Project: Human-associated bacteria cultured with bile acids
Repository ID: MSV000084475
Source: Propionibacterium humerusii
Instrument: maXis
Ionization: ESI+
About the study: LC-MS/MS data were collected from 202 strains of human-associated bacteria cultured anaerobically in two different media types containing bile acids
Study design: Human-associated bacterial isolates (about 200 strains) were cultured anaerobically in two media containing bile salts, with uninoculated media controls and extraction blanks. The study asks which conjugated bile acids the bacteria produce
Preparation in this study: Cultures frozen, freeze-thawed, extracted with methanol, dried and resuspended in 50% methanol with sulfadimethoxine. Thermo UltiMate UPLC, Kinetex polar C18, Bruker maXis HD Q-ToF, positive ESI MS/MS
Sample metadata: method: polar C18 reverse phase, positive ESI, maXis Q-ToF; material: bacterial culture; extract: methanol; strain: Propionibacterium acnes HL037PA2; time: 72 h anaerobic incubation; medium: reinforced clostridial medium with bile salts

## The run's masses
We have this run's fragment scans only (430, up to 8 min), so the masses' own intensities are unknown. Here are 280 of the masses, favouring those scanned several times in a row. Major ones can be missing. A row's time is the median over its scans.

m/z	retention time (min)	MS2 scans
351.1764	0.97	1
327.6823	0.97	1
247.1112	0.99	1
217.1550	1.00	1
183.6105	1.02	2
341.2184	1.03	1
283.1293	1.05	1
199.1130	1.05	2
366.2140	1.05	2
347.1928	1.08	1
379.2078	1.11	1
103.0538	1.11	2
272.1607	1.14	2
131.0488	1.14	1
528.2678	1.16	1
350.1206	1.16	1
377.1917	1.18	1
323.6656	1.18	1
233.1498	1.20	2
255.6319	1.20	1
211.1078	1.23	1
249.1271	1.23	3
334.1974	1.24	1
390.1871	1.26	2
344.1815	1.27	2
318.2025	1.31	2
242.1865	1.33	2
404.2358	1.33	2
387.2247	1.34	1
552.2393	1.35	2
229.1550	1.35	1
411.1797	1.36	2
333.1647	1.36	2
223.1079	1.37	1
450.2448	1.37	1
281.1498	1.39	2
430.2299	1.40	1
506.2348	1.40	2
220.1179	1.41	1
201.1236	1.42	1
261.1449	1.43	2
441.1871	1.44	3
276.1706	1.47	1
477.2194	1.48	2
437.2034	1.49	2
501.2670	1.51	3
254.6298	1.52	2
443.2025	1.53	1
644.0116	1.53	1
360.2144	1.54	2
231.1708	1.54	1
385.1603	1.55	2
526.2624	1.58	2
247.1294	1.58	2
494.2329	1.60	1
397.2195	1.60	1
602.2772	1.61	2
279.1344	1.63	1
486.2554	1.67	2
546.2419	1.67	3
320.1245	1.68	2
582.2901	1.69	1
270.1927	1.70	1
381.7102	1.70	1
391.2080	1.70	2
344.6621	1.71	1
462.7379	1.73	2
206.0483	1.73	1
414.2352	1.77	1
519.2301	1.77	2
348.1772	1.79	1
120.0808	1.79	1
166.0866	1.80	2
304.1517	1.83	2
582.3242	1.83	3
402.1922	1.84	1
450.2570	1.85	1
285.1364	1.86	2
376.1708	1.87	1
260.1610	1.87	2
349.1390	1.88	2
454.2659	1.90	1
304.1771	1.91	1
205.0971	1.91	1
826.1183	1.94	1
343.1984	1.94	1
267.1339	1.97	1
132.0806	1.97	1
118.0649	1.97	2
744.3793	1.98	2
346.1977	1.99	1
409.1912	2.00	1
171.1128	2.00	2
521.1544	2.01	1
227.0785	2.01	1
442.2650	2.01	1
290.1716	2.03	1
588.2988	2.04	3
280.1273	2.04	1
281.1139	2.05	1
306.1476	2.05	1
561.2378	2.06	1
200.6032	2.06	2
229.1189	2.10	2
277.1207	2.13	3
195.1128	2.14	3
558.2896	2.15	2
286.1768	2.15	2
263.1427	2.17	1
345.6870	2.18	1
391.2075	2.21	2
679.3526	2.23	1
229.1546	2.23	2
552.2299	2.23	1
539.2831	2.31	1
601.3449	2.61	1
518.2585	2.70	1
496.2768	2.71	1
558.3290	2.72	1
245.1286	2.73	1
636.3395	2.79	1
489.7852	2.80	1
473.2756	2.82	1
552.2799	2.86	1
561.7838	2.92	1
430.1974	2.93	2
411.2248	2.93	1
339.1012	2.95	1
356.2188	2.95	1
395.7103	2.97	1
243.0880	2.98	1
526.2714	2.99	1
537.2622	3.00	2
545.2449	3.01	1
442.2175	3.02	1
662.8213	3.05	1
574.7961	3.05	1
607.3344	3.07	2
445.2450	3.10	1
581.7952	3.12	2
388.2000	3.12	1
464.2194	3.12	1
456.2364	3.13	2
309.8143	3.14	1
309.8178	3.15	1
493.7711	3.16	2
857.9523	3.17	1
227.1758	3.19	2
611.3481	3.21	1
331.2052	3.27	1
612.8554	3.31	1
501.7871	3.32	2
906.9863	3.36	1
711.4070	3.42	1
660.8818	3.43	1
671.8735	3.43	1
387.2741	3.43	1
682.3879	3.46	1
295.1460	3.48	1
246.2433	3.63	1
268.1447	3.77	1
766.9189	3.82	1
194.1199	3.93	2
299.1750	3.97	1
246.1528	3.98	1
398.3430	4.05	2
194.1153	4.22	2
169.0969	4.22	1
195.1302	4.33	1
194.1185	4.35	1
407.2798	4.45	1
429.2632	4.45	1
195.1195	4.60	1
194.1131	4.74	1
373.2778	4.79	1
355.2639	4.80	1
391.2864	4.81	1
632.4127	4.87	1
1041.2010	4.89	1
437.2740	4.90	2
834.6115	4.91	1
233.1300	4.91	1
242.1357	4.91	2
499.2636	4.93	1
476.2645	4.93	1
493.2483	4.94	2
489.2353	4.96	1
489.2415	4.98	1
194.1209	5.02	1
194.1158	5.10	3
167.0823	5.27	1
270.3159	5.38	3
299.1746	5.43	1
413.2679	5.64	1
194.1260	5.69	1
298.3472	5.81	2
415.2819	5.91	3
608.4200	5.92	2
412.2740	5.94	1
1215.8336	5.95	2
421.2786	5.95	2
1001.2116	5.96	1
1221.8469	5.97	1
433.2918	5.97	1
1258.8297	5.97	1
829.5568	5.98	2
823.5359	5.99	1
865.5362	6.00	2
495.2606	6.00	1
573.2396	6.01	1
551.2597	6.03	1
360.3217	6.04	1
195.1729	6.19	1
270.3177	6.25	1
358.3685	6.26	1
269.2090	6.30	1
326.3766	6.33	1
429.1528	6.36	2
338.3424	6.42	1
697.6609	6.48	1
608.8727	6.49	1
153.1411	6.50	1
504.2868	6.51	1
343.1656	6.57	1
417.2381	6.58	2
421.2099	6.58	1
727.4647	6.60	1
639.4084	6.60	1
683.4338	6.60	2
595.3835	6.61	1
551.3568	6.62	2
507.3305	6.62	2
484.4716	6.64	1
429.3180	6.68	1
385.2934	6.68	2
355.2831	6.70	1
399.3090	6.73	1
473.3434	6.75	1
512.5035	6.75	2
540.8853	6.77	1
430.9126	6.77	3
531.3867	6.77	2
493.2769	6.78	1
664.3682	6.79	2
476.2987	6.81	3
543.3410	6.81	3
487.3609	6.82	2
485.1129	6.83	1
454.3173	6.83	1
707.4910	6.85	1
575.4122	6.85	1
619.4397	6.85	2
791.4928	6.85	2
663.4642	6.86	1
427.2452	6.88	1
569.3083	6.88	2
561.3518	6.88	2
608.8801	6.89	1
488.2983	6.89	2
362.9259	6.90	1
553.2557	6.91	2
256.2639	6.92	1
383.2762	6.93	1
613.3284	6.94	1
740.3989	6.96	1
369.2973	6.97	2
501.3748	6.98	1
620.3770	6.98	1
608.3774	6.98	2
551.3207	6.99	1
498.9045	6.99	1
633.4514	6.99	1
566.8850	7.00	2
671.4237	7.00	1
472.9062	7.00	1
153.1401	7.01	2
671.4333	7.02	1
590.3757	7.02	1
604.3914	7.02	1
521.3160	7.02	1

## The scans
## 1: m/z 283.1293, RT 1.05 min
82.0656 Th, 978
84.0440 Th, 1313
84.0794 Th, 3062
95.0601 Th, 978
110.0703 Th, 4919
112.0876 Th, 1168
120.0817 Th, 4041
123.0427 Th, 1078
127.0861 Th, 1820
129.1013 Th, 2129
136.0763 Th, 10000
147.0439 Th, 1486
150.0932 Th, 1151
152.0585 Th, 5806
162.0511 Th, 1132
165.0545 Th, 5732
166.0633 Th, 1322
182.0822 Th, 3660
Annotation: [M+H]+ of C13H18N2O5; a weak lead is Thr-Tyr, CC(O)C(N)C(=O)NC(Cc1ccc(O)cc1)C(=O)O or something close to it. Confidence 0.51.
Assigned peaks: 82.0656 C5H8N+; 84.0440 C4H6NO+; 95.0601 C5H7N2+; 120.0817 C8H10N+; 127.0861 C6H11N2O+; 129.1013 C6H13N2O+; 136.0763 C8H10NO+; 147.0439 C9H7O2+; 152.0585 C7H8N2O2+•; 165.0545 C9H9O3+; 166.0633 C9H10O3+•; 182.0822 C9H12NO3+
Chance of each structure for C13H18N2O5 [M+H]+: 40% Thr-Tyr, CC(O)C(N)C(=O)NC(Cc1ccc(O)cc1)C(=O)O; 60% other

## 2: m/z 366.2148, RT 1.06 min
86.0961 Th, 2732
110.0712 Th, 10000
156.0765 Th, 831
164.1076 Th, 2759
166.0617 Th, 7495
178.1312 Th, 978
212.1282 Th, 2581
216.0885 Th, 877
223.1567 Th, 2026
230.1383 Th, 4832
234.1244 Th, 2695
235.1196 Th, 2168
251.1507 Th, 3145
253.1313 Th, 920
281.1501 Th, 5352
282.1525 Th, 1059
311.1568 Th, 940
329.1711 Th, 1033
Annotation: [M+H]+ of C17H27N5O4; a weak lead is CCC(C)C(N)C(=O)NC(Cc1cnc[nH]1)C(=O)N1CCCC1C(=O)O or something close to it. Confidence 0.52.
Assigned peaks: 86.0961 C5H12N+; 110.0712 C5H8N3+; 156.0765 C6H10N3O2+; 164.1076 C10H14NO+; 166.0617 C7H8N3O2+; 212.1282 C11H18NO3+; 223.1567 C13H21NO2+•; 230.1383 C11H20NO4+; 234.1244 C12H16N3O2+; 235.1196 C11H15N4O2+; 251.1507 C12H19N4O2+; 281.1501 C14H21N2O4+ (C3H7N3 lost)

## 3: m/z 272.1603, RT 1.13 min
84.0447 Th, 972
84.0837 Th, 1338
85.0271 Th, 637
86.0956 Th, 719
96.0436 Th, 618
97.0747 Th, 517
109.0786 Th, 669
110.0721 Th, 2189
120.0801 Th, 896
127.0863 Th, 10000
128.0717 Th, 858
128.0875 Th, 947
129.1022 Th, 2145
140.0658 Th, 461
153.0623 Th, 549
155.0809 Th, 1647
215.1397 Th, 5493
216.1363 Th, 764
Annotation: [M+H]+ of C12H21N3O4; a weak lead is Gly-Pro-Val, CC(C)C(NC(=O)C1CCCN1C(=O)CN)C(=O)O or something close to it. Confidence 0.65.
Assigned peaks: 84.0447 C4H6NO+; 86.0956 C5H12N+; 96.0436 C5H6NO+; 110.0721 C5H8N3+; 120.0801 C8H10N+; 127.0863 C6H11N2O+; 129.1022 C6H13N2O+; 155.0809 C7H11N2O2+; 215.1397 C10H19N2O3+ (C2H3NO lost)

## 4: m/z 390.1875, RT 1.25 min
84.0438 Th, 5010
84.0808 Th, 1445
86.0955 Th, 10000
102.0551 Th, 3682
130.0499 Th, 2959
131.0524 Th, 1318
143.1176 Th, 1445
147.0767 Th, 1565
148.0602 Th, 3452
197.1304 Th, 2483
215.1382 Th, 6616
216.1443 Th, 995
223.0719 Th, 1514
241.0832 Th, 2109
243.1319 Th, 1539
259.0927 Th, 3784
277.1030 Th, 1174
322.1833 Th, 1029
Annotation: [M+H]+ of C16H27N3O8; a weak lead is Leu-Glu-Glu, CC(C)CC(N)C(=O)NC(CCC(=O)O)C(=O)NC(CCC(=O)O)C(=O)O or something close to it. Confidence 0.52.
Assigned peaks: 84.0438 C4H6NO+; 84.0808 C5H10N+; 86.0955 C5H12N+; 102.0551 C4H8NO2+; 130.0499 C5H8NO3+; 143.1176 C7H15N2O+; 147.0767 C5H11N2O3+; 148.0602 C5H10NO4+; 215.1382 C10H19N2O3+; 241.0832 C10H13N2O5+; 259.0927 C10H15N2O6+; 277.1030 C10H17N2O7+
Chance of each structure for C16H27N3O8 [M+H]+: 40% Leu-Glu-Glu, CC(C)CC(N)C(=O)NC(CCC(=O)O)C(=O)NC(CCC(=O)O)C(=O)O; 6% Ile-Glu-Glu, CCC(C)C(N)C(=O)NC(CCC(=O)O)C(=O)NC(CCC(=O)O)C(=O)O; 54% other

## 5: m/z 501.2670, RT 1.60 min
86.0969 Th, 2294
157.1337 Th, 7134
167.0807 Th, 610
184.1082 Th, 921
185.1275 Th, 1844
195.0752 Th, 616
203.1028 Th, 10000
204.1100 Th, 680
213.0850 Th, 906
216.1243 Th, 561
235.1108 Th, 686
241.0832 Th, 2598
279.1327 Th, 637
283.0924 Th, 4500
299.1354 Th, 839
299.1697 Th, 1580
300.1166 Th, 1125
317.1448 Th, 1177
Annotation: Likely formula C21H36N6O8 ([M+H]+, ion C21H37N6O8+). Confidence 0.96. Likely class: Polypeptides.
Assigned peaks: 86.0969 C5H12N+; 157.1337 C8H17N2O+; 167.0807 C8H11N2O2+; 184.1082 C8H14N3O2+; 185.1275 C9H17N2O2+; 204.1100 C6H14N5O3+; 235.1108 C17H15O+; 283.0924 C12H15N2O6+; 299.1354 C12H19N4O5+; 300.1166 C7H18N5O8+; 317.1448 C12H21N4O6+
Chance of each structure for C21H36N6O8 [M+H]+: 7% CC(C)CC(NC(=O)C(C)N)C(=O)NC(CC(N)=O)C(=O)N1CCCC1C(=O)NC(CO)C(=O)O (in silico); 4% CCC(C)C(NC(=O)C(C)N)C(=O)NC(CC(N)=O)C(=O)N1CCCC1C(=O)NC(CO)C(=O)O (in silico); 89% other

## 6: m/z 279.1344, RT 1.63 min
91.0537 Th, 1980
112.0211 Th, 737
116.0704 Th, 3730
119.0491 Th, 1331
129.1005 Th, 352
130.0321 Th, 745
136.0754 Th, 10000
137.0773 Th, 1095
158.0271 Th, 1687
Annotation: Level 3: C14H18N2O4 | [M+H]+ | tyrosyl-proline or isomer | NC(Cc1ccc(O)cc1)C(=O)N1CCCC1C(=O)O.
Assigned peaks: 91.0537 C7H7+; 116.0704 C5H10NO2+; 119.0491 C8H7O+; 136.0754 C8H10NO+

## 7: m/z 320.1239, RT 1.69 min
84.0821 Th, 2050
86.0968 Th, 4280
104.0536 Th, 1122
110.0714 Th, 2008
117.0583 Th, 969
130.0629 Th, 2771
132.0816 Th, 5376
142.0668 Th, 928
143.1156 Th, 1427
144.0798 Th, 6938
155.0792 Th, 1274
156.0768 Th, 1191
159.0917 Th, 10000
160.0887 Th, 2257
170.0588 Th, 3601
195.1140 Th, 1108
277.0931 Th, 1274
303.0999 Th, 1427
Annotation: [M+H]+ of C15H17N3O5; a weak lead is Tryptophyl-Aspartate, NC(Cc1c[nH]c2ccccc12)C(=O)NC(CC(=O)O)C(=O)O or something close to it. Confidence 0.69.
Assigned peaks: 86.0968 C5H12N+; 110.0714 C5H8N3+; 132.0816 C9H10N+; 144.0798 C10H10N+; 156.0768 C6H10N3O2+; 159.0917 C10H11N2+; 160.0887 C11H12O+•; 277.0931 C14H15NO5+•

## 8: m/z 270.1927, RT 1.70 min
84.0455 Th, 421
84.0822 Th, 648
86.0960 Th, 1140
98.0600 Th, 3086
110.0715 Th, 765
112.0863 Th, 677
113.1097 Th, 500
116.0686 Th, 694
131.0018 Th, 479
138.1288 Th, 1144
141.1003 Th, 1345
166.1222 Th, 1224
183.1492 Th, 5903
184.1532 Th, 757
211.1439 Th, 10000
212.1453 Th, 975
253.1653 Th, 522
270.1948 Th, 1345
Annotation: [M+H]+ of C12H23N5O2; a weak lead is cyclo(L-Leu-Arg), CC(C)CC1NC(=O)C(CCCNC(=N)N)NC1=O or something close to it. Confidence 0.51.
Assigned peaks: 86.0960 C5H12N+; 98.0600 C5H8NO+; 110.0715 C5H8N3+; 112.0863 C5H10N3+; 166.1222 C10H16NO+; 183.1492 C10H19N2O+ (C2H5N3O lost); 211.1439 C11H19N2O2+ (CH5N3 lost); 253.1653 C12H21N4O2+ (NH3 lost); 270.1948 precursor
Chance of each structure for C12H23N5O2 [M+H]+: 44% cyclo(L-Leu-Arg), CC(C)CC1NC(=O)C(CCCNC(=N)N)NC1=O; 7% CCC(C)C1NC(=O)C(CCCNC(=N)N)NC1=O (in silico); 49% other

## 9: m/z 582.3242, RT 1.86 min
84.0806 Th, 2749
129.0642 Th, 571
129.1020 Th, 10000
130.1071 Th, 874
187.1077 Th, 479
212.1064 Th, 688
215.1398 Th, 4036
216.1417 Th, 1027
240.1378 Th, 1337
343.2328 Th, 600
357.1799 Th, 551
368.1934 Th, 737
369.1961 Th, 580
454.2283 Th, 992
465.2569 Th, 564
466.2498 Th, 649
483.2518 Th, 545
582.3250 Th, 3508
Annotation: Likely formula C26H43N7O8 ([M+H]+, ion C26H44N7O8+). Confidence 0.94.
Assigned peaks: 84.0806 C5H10N+; 129.1020 C6H13N2O+; 187.1077 C8H15N2O3+; 212.1064 C14H14NO+; 215.1398 C10H19N2O3+; 240.1378 C16H18NO+; 343.2328 C16H31N4O4+; 357.1799 C20H25N2O4+; 368.1934 C16H26N5O5+; 454.2283 C20H32N5O7+; 582.3250 precursor

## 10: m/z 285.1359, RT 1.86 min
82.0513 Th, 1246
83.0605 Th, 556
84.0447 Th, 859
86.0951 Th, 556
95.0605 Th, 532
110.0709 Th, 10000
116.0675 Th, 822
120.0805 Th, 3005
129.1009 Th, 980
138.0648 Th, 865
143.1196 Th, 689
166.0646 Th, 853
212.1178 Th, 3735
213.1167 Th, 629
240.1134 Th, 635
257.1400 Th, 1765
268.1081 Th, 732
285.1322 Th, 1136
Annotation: [M+H]+ of C15H16N4O2; a weak lead is CYCLO(-HIS-PHE), O=C1NC(Cc2cnc[nH]2)C(=O)NC1Cc1ccccc1 or something close to it. Confidence 0.60.
Assigned peaks: 83.0605 C4H7N2+; 84.0447 C4H6NO+; 95.0605 C5H7N2+; 110.0709 C5H8N3+; 120.0805 C8H10N+; 166.0646 C12H8N+; 212.1178 C13H14N3+ (C2H3NO2 lost); 240.1134 C14H14N3O+ (CH3NO lost); 257.1400 C14H17N4O+ (CO lost); 268.1081 C15H14N3O2+ (NH3 lost); 285.1322 precursor

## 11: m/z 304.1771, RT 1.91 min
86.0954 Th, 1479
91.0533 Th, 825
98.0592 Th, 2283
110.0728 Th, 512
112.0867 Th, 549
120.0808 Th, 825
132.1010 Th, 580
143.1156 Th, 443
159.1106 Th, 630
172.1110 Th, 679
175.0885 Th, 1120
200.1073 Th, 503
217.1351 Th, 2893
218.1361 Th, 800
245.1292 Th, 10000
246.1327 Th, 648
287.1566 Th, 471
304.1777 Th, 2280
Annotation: Likely N=C(N)NCCCC1NC(=O)C(Cc2ccccc2)NC1=O or a close isomer (C15H21N5O2, [M+H]+). Confidence 0.73.
Assigned peaks: 86.0954 C5H12N+; 91.0533 C7H7+; 98.0592 C5H8NO+; 112.0867 C5H10N3+; 120.0808 C8H10N+; 132.1010 C6H14NO2+; 200.1073 C13H14NO+; 245.1292 C14H17N2O2+ (CH5N3 lost); 304.1777 precursor

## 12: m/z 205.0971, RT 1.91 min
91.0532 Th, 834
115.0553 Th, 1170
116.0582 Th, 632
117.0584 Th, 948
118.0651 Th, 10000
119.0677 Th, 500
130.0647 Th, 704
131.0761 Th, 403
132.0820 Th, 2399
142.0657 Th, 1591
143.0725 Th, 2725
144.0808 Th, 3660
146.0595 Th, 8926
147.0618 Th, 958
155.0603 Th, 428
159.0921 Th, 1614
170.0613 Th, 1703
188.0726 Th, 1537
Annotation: Putatively Tryptophan (C11H12N2O2, [M+H]+): NC(Cc1c[nH]c2ccccc12)C(=O)O.
Assigned peaks: 91.0532 C7H7+; 118.0651 C8H8N+ from *c1c[nH]c2ccccc12; 130.0647 C9H8N+ indolylmethyl (quinolinium); 142.0657 C10H8N+ (CH5NO2 lost); 143.0725 C10H9N+•; 144.0808 C10H10N+ (CH3NO2 lost); 146.0595 C9H8NO+ (C2H5NO lost); 159.0921 C10H11N2+ tryptophan immonium

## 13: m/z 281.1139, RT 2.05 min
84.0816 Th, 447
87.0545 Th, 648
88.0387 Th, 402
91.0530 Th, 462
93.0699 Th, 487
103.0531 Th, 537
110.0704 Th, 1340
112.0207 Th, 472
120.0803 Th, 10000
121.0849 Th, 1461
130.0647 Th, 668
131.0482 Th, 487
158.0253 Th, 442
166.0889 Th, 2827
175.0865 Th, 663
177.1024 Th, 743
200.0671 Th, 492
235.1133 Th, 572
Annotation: [M+H]+ of C13H16N2O5; a weak lead is Asp-Phe, NC(CC(=O)O)C(=O)NC(Cc1ccccc1)C(=O)O or something close to it. Confidence 0.56.
Assigned peaks: 84.0816 C5H10N+; 87.0545 C3H7N2O+; 88.0387 C3H6NO2+; 93.0699 C7H9+; 120.0803 C8H10N+; 130.0647 C9H8N+; 131.0482 C9H7O+; 175.0865 C10H11N2O+; 177.1024 C10H13N2O+

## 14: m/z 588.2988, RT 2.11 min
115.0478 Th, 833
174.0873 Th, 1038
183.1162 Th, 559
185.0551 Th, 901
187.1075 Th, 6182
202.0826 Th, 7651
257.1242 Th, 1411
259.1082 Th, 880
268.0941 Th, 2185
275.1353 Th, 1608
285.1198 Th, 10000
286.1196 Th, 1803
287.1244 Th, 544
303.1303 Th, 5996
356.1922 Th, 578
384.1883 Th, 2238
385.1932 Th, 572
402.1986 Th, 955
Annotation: Likely formula C24H41N7O10 ([M+H]+, ion C24H42N7O10+). Confidence 0.95.
Assigned peaks: 174.0873 C6H12N3O3+; 183.1162 C14H15+; 185.0551 C7H9N2O4+; 187.1075 C8H15N2O3+; 259.1082 C14H15N2O3+; 275.1353 C10H19N4O5+; 285.1198 C11H17N4O5+; 286.1196 C15H16N3O3+; 402.1986 C16H28N5O7+

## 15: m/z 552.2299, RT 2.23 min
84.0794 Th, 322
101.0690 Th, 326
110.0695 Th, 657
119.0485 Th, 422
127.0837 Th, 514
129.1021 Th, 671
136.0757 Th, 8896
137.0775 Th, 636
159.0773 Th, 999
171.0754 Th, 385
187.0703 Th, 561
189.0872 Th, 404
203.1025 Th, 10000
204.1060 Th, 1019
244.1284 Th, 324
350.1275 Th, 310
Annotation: [M+H]+ of C24H33N5O10; a weak lead is CC(NC(=O)C(N)CC(=O)O)C(=O)NC(Cc1ccc(O)cc1)C(=O)N1CCCC1C(=O)NC(CO)C(=O)O or something close to it. Confidence 0.51. Likely class: Polypeptides.
Assigned peaks: 119.0485 C8H7O+; 129.1021 C6H13N2O+; 136.0757 C8H10NO+; 159.0773 C6H11N2O3+; 189.0872 C7H13N2O4+; 203.1025 C8H15N2O4+
Chance of each structure for C24H33N5O10 [M+H]+: 7% CC(NC(=O)C(N)CC(=O)O)C(=O)NC(Cc1ccc(O)cc1)C(=O)N1CCCC1C(=O)NC(CO)C(=O)O; 3% NCC(=O)NC(CCC(=O)O)C(=O)NC(Cc1ccc(O)cc1)C(=O)N1CCCC1C(=O)NC(CO)C(=O)O (in silico); 90% other

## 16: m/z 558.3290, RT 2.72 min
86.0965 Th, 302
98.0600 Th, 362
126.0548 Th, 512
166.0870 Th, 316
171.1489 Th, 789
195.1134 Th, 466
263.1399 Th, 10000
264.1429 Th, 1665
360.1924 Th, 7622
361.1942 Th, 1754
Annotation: Likely CC(C)C(N)C(=O)NC(C(=O)N1CCCC1C(=O)N1CCCC1C(=O)NC(Cc1ccccc1)C(=O)O)C(C)C or a close isomer (C29H43N5O6, [M+H]+). Confidence 0.78. Likely class: Polypeptides.
Assigned peaks: 126.0548 C6H8NO2+; 171.1489 C9H19N2O+; 195.1134 C10H15N2O2+; 263.1399 C14H19N2O3+; 360.1924 C19H26N3O4+

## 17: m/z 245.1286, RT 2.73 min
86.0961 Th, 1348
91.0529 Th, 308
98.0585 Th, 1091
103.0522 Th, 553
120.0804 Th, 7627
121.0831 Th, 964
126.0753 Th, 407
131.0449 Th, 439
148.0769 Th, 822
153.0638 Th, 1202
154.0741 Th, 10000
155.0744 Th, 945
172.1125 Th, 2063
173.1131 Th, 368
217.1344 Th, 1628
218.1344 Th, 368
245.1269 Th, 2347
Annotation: Likely cyclo(L-Phe-D-Pro), O=C1NC(Cc2ccccc2)C(=O)N2CCCC12 or a close isomer (C14H16N2O2, [M+H]+). Confidence 0.82. Likely class: Carboxylic acids and derivatives.
Assigned peaks: 86.0961 C5H12N+; 120.0804 C8H10N+; 154.0741 C7H10N2O2+•; 172.1125 C12H14N+ (C2H3NO2 lost); 217.1344 C13H17N2O+ (CO lost); 245.1269 precursor

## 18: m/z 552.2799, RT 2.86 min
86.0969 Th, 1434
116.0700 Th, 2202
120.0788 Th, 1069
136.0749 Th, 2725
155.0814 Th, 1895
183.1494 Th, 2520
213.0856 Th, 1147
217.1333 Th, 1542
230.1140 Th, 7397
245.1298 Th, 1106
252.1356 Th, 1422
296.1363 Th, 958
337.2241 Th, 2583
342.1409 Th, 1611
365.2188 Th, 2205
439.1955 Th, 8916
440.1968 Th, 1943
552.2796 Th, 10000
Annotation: [M+Na]+ of C27H39N5O6; a weak lead is CCC(C)C(NC(=O)C1CCCN1C(=O)C(Cc1ccccc1)NC(=O)C1CCCN1C(=O)CN)C(=O)O or something close to it. Confidence 0.51.
Assigned peaks: 86.0969 C5H12N+; 116.0700 C5H10NO2+; 120.0788 C6H11NNa+; 136.0749 C8H10NO+; 155.0814 C7H11N2O2+; 183.1494 C10H19N2O+; 217.1333 C13H17N2O+; 552.2796 precursor
Chance of each structure for C27H39N5O6 [M+Na]+: 11% CCC(C)C(NC(=O)C1CCCN1C(=O)C(Cc1ccccc1)NC(=O)C1CCCN1C(=O)CN)C(=O)O; 5% CC(C)CC(NC(=O)C1CCCN1C(=O)C(Cc1ccccc1)NC(=O)C1CCCN1C(=O)CN)C(=O)O; 84% other

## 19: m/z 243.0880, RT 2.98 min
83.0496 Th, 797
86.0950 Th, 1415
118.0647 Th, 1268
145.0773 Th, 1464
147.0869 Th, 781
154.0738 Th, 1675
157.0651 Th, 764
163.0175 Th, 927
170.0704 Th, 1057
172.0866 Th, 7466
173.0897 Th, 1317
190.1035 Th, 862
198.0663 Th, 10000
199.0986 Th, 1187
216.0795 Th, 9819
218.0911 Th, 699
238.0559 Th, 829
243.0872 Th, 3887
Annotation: Likely lumichrome, Cc1cc2nc3[nH]c(=O)[nH]c(=O)c3nc2cc1C (C12H10N4O2, [M+H]+). Confidence 0.83. Likely class: Pteridines and derivatives.
Assigned peaks: 83.0496 C5H7O+; 118.0647 C8H8N+; 170.0704 C10H8N3+ (C2H3NO2 lost); 172.0866 C10H10N3+ (C2HNO2 lost); 198.0663 C11H8N3O+ (CH3NO lost); 199.0986 C11H11N4+ (CO2 lost); 243.0872 precursor
Chance of each structure for C12H10N4O2 [M+H]+: 83% lumichrome, Cc1cc2nc3[nH]c(=O)[nH]c(=O)c3nc2cc1C; 17% other

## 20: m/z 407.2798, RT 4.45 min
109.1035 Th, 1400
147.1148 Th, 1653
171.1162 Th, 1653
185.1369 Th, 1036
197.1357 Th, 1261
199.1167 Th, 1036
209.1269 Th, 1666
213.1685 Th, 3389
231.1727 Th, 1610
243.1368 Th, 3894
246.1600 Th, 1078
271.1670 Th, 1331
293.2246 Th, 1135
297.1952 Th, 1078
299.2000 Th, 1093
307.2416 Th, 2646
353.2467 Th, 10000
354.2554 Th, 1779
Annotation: Tentatively 3-alpha-7-beta-12-keto, CC(CCC(=O)O)C1CCC2C3C(O)CC4CC(O)CCC4(C)C3CC(=O)C12C (C24H38O5, [M+H]+).

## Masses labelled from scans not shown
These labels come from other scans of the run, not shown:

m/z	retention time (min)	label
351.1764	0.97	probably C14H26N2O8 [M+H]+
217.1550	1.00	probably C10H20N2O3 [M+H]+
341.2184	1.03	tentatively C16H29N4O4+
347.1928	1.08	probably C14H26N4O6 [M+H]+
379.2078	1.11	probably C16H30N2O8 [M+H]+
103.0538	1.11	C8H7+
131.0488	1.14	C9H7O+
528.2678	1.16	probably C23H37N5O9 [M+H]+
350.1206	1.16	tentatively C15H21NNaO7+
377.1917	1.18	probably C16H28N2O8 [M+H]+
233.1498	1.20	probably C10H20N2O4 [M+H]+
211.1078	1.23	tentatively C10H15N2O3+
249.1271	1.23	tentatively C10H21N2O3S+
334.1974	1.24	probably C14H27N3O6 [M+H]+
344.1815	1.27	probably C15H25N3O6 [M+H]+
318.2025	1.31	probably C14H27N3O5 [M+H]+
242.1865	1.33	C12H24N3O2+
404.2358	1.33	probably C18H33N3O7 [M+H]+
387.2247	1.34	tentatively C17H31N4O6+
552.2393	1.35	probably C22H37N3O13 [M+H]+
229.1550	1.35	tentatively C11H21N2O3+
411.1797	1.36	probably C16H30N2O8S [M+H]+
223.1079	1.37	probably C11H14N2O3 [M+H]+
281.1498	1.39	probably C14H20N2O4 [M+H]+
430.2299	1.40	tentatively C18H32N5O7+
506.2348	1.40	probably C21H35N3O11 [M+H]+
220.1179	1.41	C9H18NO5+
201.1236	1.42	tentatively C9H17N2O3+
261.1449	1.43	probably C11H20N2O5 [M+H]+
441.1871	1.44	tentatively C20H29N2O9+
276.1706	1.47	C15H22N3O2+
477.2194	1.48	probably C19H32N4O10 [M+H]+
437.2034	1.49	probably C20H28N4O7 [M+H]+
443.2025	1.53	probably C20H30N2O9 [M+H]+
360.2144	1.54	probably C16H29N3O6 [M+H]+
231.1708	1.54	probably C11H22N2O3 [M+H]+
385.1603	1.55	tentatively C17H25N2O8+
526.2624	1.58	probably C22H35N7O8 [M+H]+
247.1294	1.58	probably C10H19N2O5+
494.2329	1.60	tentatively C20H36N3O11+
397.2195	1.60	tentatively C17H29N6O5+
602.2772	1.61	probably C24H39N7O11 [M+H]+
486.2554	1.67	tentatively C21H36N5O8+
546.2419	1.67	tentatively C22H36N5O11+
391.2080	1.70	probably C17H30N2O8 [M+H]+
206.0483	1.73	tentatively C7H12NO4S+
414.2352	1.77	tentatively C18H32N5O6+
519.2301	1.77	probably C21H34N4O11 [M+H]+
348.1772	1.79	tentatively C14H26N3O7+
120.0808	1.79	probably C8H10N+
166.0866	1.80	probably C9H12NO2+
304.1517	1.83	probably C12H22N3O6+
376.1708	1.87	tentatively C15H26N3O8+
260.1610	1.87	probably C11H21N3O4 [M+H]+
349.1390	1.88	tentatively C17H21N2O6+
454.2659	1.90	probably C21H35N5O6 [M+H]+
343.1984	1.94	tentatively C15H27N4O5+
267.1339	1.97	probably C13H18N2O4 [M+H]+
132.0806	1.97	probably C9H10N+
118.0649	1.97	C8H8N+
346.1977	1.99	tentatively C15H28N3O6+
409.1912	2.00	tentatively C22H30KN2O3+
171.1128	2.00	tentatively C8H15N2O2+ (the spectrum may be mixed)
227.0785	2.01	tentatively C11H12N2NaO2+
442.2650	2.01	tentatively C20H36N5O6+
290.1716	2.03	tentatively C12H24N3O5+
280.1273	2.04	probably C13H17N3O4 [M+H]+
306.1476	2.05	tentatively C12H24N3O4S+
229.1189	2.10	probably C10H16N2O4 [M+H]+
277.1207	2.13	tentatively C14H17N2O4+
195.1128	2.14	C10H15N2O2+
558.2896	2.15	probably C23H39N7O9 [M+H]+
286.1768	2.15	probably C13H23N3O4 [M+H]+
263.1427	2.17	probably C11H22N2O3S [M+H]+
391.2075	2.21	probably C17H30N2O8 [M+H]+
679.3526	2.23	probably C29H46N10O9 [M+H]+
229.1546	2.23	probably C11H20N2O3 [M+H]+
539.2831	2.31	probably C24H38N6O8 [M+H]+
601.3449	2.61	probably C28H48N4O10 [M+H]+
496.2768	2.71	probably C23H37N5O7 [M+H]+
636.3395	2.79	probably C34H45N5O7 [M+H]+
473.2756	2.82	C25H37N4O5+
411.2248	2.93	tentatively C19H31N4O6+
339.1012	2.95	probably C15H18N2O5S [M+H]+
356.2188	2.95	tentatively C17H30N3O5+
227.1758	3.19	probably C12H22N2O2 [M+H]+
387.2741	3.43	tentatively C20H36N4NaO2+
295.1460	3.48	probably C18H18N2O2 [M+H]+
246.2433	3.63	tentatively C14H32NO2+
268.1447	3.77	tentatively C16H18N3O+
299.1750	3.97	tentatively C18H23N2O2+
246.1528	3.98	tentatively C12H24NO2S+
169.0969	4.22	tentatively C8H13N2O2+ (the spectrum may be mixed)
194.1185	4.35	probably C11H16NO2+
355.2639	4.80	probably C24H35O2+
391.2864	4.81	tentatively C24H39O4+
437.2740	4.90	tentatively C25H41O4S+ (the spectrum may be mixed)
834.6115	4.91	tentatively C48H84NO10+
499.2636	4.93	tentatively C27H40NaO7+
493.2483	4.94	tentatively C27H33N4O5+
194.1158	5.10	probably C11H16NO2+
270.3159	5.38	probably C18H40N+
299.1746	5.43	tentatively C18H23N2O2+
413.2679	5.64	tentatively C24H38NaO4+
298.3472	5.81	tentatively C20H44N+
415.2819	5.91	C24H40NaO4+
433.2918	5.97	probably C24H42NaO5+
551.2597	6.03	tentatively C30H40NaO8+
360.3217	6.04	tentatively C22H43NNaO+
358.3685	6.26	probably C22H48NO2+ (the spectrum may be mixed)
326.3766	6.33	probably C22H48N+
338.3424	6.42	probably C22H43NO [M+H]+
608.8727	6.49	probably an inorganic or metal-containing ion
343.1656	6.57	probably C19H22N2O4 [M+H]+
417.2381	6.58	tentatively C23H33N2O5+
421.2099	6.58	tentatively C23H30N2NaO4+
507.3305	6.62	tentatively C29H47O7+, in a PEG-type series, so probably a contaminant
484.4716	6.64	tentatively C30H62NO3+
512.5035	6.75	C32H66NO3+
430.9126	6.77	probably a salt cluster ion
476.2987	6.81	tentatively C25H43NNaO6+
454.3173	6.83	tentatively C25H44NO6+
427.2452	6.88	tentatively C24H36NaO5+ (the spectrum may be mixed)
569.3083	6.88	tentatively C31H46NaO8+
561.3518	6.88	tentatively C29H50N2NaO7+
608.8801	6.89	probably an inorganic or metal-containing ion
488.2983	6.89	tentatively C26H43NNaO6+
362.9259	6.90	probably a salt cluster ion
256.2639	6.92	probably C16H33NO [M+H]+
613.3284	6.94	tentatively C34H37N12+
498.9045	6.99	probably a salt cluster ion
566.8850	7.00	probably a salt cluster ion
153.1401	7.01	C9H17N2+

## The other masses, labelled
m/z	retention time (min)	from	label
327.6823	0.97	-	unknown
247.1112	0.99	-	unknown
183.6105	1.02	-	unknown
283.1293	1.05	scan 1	tentatively Thr-Tyr or an isomer, C13H18N2O5 [M+H]+
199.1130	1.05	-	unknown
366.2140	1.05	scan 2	tentatively CCC(C)C(N)C(=O)NC(Cc1cnc[nH]1)C(=O)N1CCCC1C(=O)O or an isomer, C17H27N5O4 [M+H]+
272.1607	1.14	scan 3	tentatively Gly-Pro-Val or an isomer, C12H21N3O4 [M+H]+
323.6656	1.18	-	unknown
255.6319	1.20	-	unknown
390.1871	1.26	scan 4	tentatively Leu-Glu-Glu or an isomer, C16H27N3O8 [M+H]+
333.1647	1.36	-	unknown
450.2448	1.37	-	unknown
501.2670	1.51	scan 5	probably C21H36N6O8 [M+H]+
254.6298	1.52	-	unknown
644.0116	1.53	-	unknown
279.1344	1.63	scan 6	tentatively tyrosyl-proline or an isomer, C14H18N2O4 [M+H]+
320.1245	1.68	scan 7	tentatively Tryptophyl-Aspartate or an isomer, C15H17N3O5 [M+H]+
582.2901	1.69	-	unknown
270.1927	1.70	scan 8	tentatively cyclo(L-Leu-Arg) or an isomer, C12H23N5O2 [M+H]+
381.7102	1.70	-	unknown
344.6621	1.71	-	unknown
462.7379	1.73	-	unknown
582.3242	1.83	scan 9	probably C26H43N7O8 [M+H]+
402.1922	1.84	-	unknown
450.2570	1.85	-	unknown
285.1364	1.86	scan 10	tentatively CYCLO(-HIS-PHE) or an isomer, C15H16N4O2 [M+H]+
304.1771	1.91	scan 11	likely N=C(N)NCCCC1NC(=O)C(Cc2ccccc2)NC1=O or an isomer, C15H21N5O2 [M+H]+
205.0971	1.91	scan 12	putatively Tryptophan, C11H12N2O2 [M+H]+
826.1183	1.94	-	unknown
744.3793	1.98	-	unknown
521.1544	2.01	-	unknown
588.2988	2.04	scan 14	probably C24H41N7O10 [M+H]+
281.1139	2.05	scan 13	tentatively Asp-Phe or an isomer, C13H16N2O5 [M+H]+
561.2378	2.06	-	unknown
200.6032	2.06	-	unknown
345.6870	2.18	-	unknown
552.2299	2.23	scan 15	tentatively CC(NC(=O)C(N)CC(=O)O)C(=O)NC(Cc1ccc(O)cc1)C(=O)N1CCCC1C(=O)NC(CO)C(=O)O or an isomer, C24H33N5O10 [M+H]+
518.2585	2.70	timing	probably [M+Na]+ of the molecule that gives 496.2768 (C23H37N5O7)
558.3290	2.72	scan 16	likely CC(C)C(N)C(=O)NC(C(=O)N1CCCC1C(=O)N1CCCC1C(=O)NC(Cc1ccccc1)C(=O)O)C(C)C or an isomer, C29H43N5O6 [M+H]+
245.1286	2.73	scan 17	likely cyclo(L-Phe-D-Pro) or an isomer, C14H16N2O2 [M+H]+
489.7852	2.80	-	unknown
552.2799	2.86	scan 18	tentatively CCC(C)C(NC(=O)C1CCCN1C(=O)C(Cc1ccccc1)NC(=O)C1CCCN1C(=O)CN)C(=O)O or an isomer, C27H39N5O6 [M+Na]+
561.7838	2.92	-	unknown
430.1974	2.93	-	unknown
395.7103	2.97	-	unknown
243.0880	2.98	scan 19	likely lumichrome, C12H10N4O2 [M+H]+
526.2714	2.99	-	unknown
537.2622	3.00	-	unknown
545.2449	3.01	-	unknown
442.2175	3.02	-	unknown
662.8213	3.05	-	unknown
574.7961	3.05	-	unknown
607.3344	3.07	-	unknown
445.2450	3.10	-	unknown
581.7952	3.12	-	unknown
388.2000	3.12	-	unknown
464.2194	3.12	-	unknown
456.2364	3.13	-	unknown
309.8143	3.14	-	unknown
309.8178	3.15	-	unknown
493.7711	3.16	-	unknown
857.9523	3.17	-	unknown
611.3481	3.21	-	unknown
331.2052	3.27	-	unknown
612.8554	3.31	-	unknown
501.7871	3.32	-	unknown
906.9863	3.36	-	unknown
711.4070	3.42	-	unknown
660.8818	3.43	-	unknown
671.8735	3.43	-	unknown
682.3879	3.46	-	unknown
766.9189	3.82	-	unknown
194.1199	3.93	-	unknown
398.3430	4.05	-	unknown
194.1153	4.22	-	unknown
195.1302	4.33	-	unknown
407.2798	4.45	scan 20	tentatively 3-alpha-7-beta-12-keto, C24H38O5 [M+H]+
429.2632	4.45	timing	probably [M+Na]+ of the molecule that gives 407.2798 (tentatively 3-alpha-7-beta-12-keto)
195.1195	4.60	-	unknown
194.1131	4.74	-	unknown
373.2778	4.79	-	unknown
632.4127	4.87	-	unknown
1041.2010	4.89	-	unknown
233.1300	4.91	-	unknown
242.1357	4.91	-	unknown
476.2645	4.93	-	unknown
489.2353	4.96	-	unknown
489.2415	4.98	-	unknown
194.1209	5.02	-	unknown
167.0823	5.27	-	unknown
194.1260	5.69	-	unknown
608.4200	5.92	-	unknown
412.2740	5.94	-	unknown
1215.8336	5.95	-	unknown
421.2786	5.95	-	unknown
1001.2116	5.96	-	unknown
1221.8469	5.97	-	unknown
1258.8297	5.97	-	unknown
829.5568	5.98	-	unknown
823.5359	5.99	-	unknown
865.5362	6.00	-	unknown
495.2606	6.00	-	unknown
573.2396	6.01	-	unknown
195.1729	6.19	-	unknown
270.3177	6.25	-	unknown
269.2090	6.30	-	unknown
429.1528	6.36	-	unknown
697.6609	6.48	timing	probably [2M+Na]+ of the molecule that gives 338.3424 (C22H43NO)
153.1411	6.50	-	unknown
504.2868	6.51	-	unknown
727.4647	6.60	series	probably an ethoxylated polymer, one of a series 44.026 Da apart in neutral mass
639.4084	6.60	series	probably an ethoxylated polymer, one of a series 44.026 Da apart in neutral mass
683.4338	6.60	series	probably an ethoxylated polymer, one of a series 44.026 Da apart in neutral mass
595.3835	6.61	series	probably an ethoxylated polymer, one of a series 44.026 Da apart in neutral mass
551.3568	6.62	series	probably an ethoxylated polymer, one of a series 44.026 Da apart in neutral mass
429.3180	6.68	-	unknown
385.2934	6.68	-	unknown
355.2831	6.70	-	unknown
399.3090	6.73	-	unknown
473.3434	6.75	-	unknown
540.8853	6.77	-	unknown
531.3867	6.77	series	probably an ethoxylated polymer, one of a series 44.026 Da apart in neutral mass
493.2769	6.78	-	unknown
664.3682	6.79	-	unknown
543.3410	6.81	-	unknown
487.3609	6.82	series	probably an ethoxylated polymer, one of a series 44.026 Da apart in neutral mass
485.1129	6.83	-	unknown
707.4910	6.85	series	probably an ethoxylated polymer, one of a series 44.026 Da apart in neutral mass
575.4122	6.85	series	probably an ethoxylated polymer, one of a series 44.026 Da apart in neutral mass
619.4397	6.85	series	probably an ethoxylated polymer, one of a series 44.026 Da apart in neutral mass
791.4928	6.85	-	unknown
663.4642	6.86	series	probably an ethoxylated polymer, one of a series 44.026 Da apart in neutral mass
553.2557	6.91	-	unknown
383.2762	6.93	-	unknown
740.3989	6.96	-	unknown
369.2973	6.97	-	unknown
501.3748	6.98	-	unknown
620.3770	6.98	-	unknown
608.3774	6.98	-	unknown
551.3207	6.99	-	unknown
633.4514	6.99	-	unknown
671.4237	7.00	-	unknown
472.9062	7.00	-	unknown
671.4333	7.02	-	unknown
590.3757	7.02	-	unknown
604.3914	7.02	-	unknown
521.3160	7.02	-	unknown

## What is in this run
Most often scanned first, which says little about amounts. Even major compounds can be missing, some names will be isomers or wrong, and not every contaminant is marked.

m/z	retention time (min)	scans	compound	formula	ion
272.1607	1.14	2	tentatively Gly-Pro-Val or an isomer	C12H21N3O4	[M+H]+
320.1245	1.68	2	tentatively Tryptophyl-Aspartate or an isomer	C15H17N3O5	[M+H]+
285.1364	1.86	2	tentatively CYCLO(-HIS-PHE) or an isomer	C15H16N4O2	[M+H]+
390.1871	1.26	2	tentatively Leu-Glu-Glu or an isomer	C16H27N3O8	[M+H]+
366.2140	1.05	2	tentatively CCC(C)C(N)C(=O)NC(Cc1cnc[nH]1)C(=O)N1CCCC1C(=O)O or an isomer	C17H27N5O4	[M+H]+
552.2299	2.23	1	tentatively CC(NC(=O)C(N)CC(=O)O)C(=O)NC(Cc1ccc(O)cc1)C(=O)N1CCCC1C(=O)NC(CO)C(=O)O or an isomer	C24H33N5O10	[M+H]+
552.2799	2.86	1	tentatively CCC(C)C(NC(=O)C1CCCN1C(=O)C(Cc1ccccc1)NC(=O)C1CCCN1C(=O)CN)C(=O)O or an isomer	C27H39N5O6	[M+Na]+
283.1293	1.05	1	tentatively Thr-Tyr or an isomer	C13H18N2O5	[M+H]+
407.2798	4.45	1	tentatively 3-alpha-7-beta-12-keto	C24H38O5	[M+H]+
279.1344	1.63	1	tentatively tyrosyl-proline or an isomer	C14H18N2O4	[M+H]+
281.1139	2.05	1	tentatively Asp-Phe or an isomer	C13H16N2O5	[M+H]+
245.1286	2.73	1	likely cyclo(L-Phe-D-Pro) or an isomer	C14H16N2O2	[M+H]+
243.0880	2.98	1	likely lumichrome	C12H10N4O2	[M+H]+
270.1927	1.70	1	tentatively cyclo(L-Leu-Arg) or an isomer	C12H23N5O2	[M+H]+
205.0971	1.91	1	putatively Tryptophan	C11H12N2O2	[M+H]+
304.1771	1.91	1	likely N=C(N)NCCCC1NC(=O)C(Cc2ccccc2)NC1=O or an isomer	C15H21N5O2	[M+H]+
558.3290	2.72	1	likely CC(C)C(N)C(=O)NC(C(=O)N1CCCC1C(=O)N1CCCC1C(=O)NC(Cc1ccccc1)C(=O)O)C(C)C or an isomer	C29H43N5O6	[M+H]+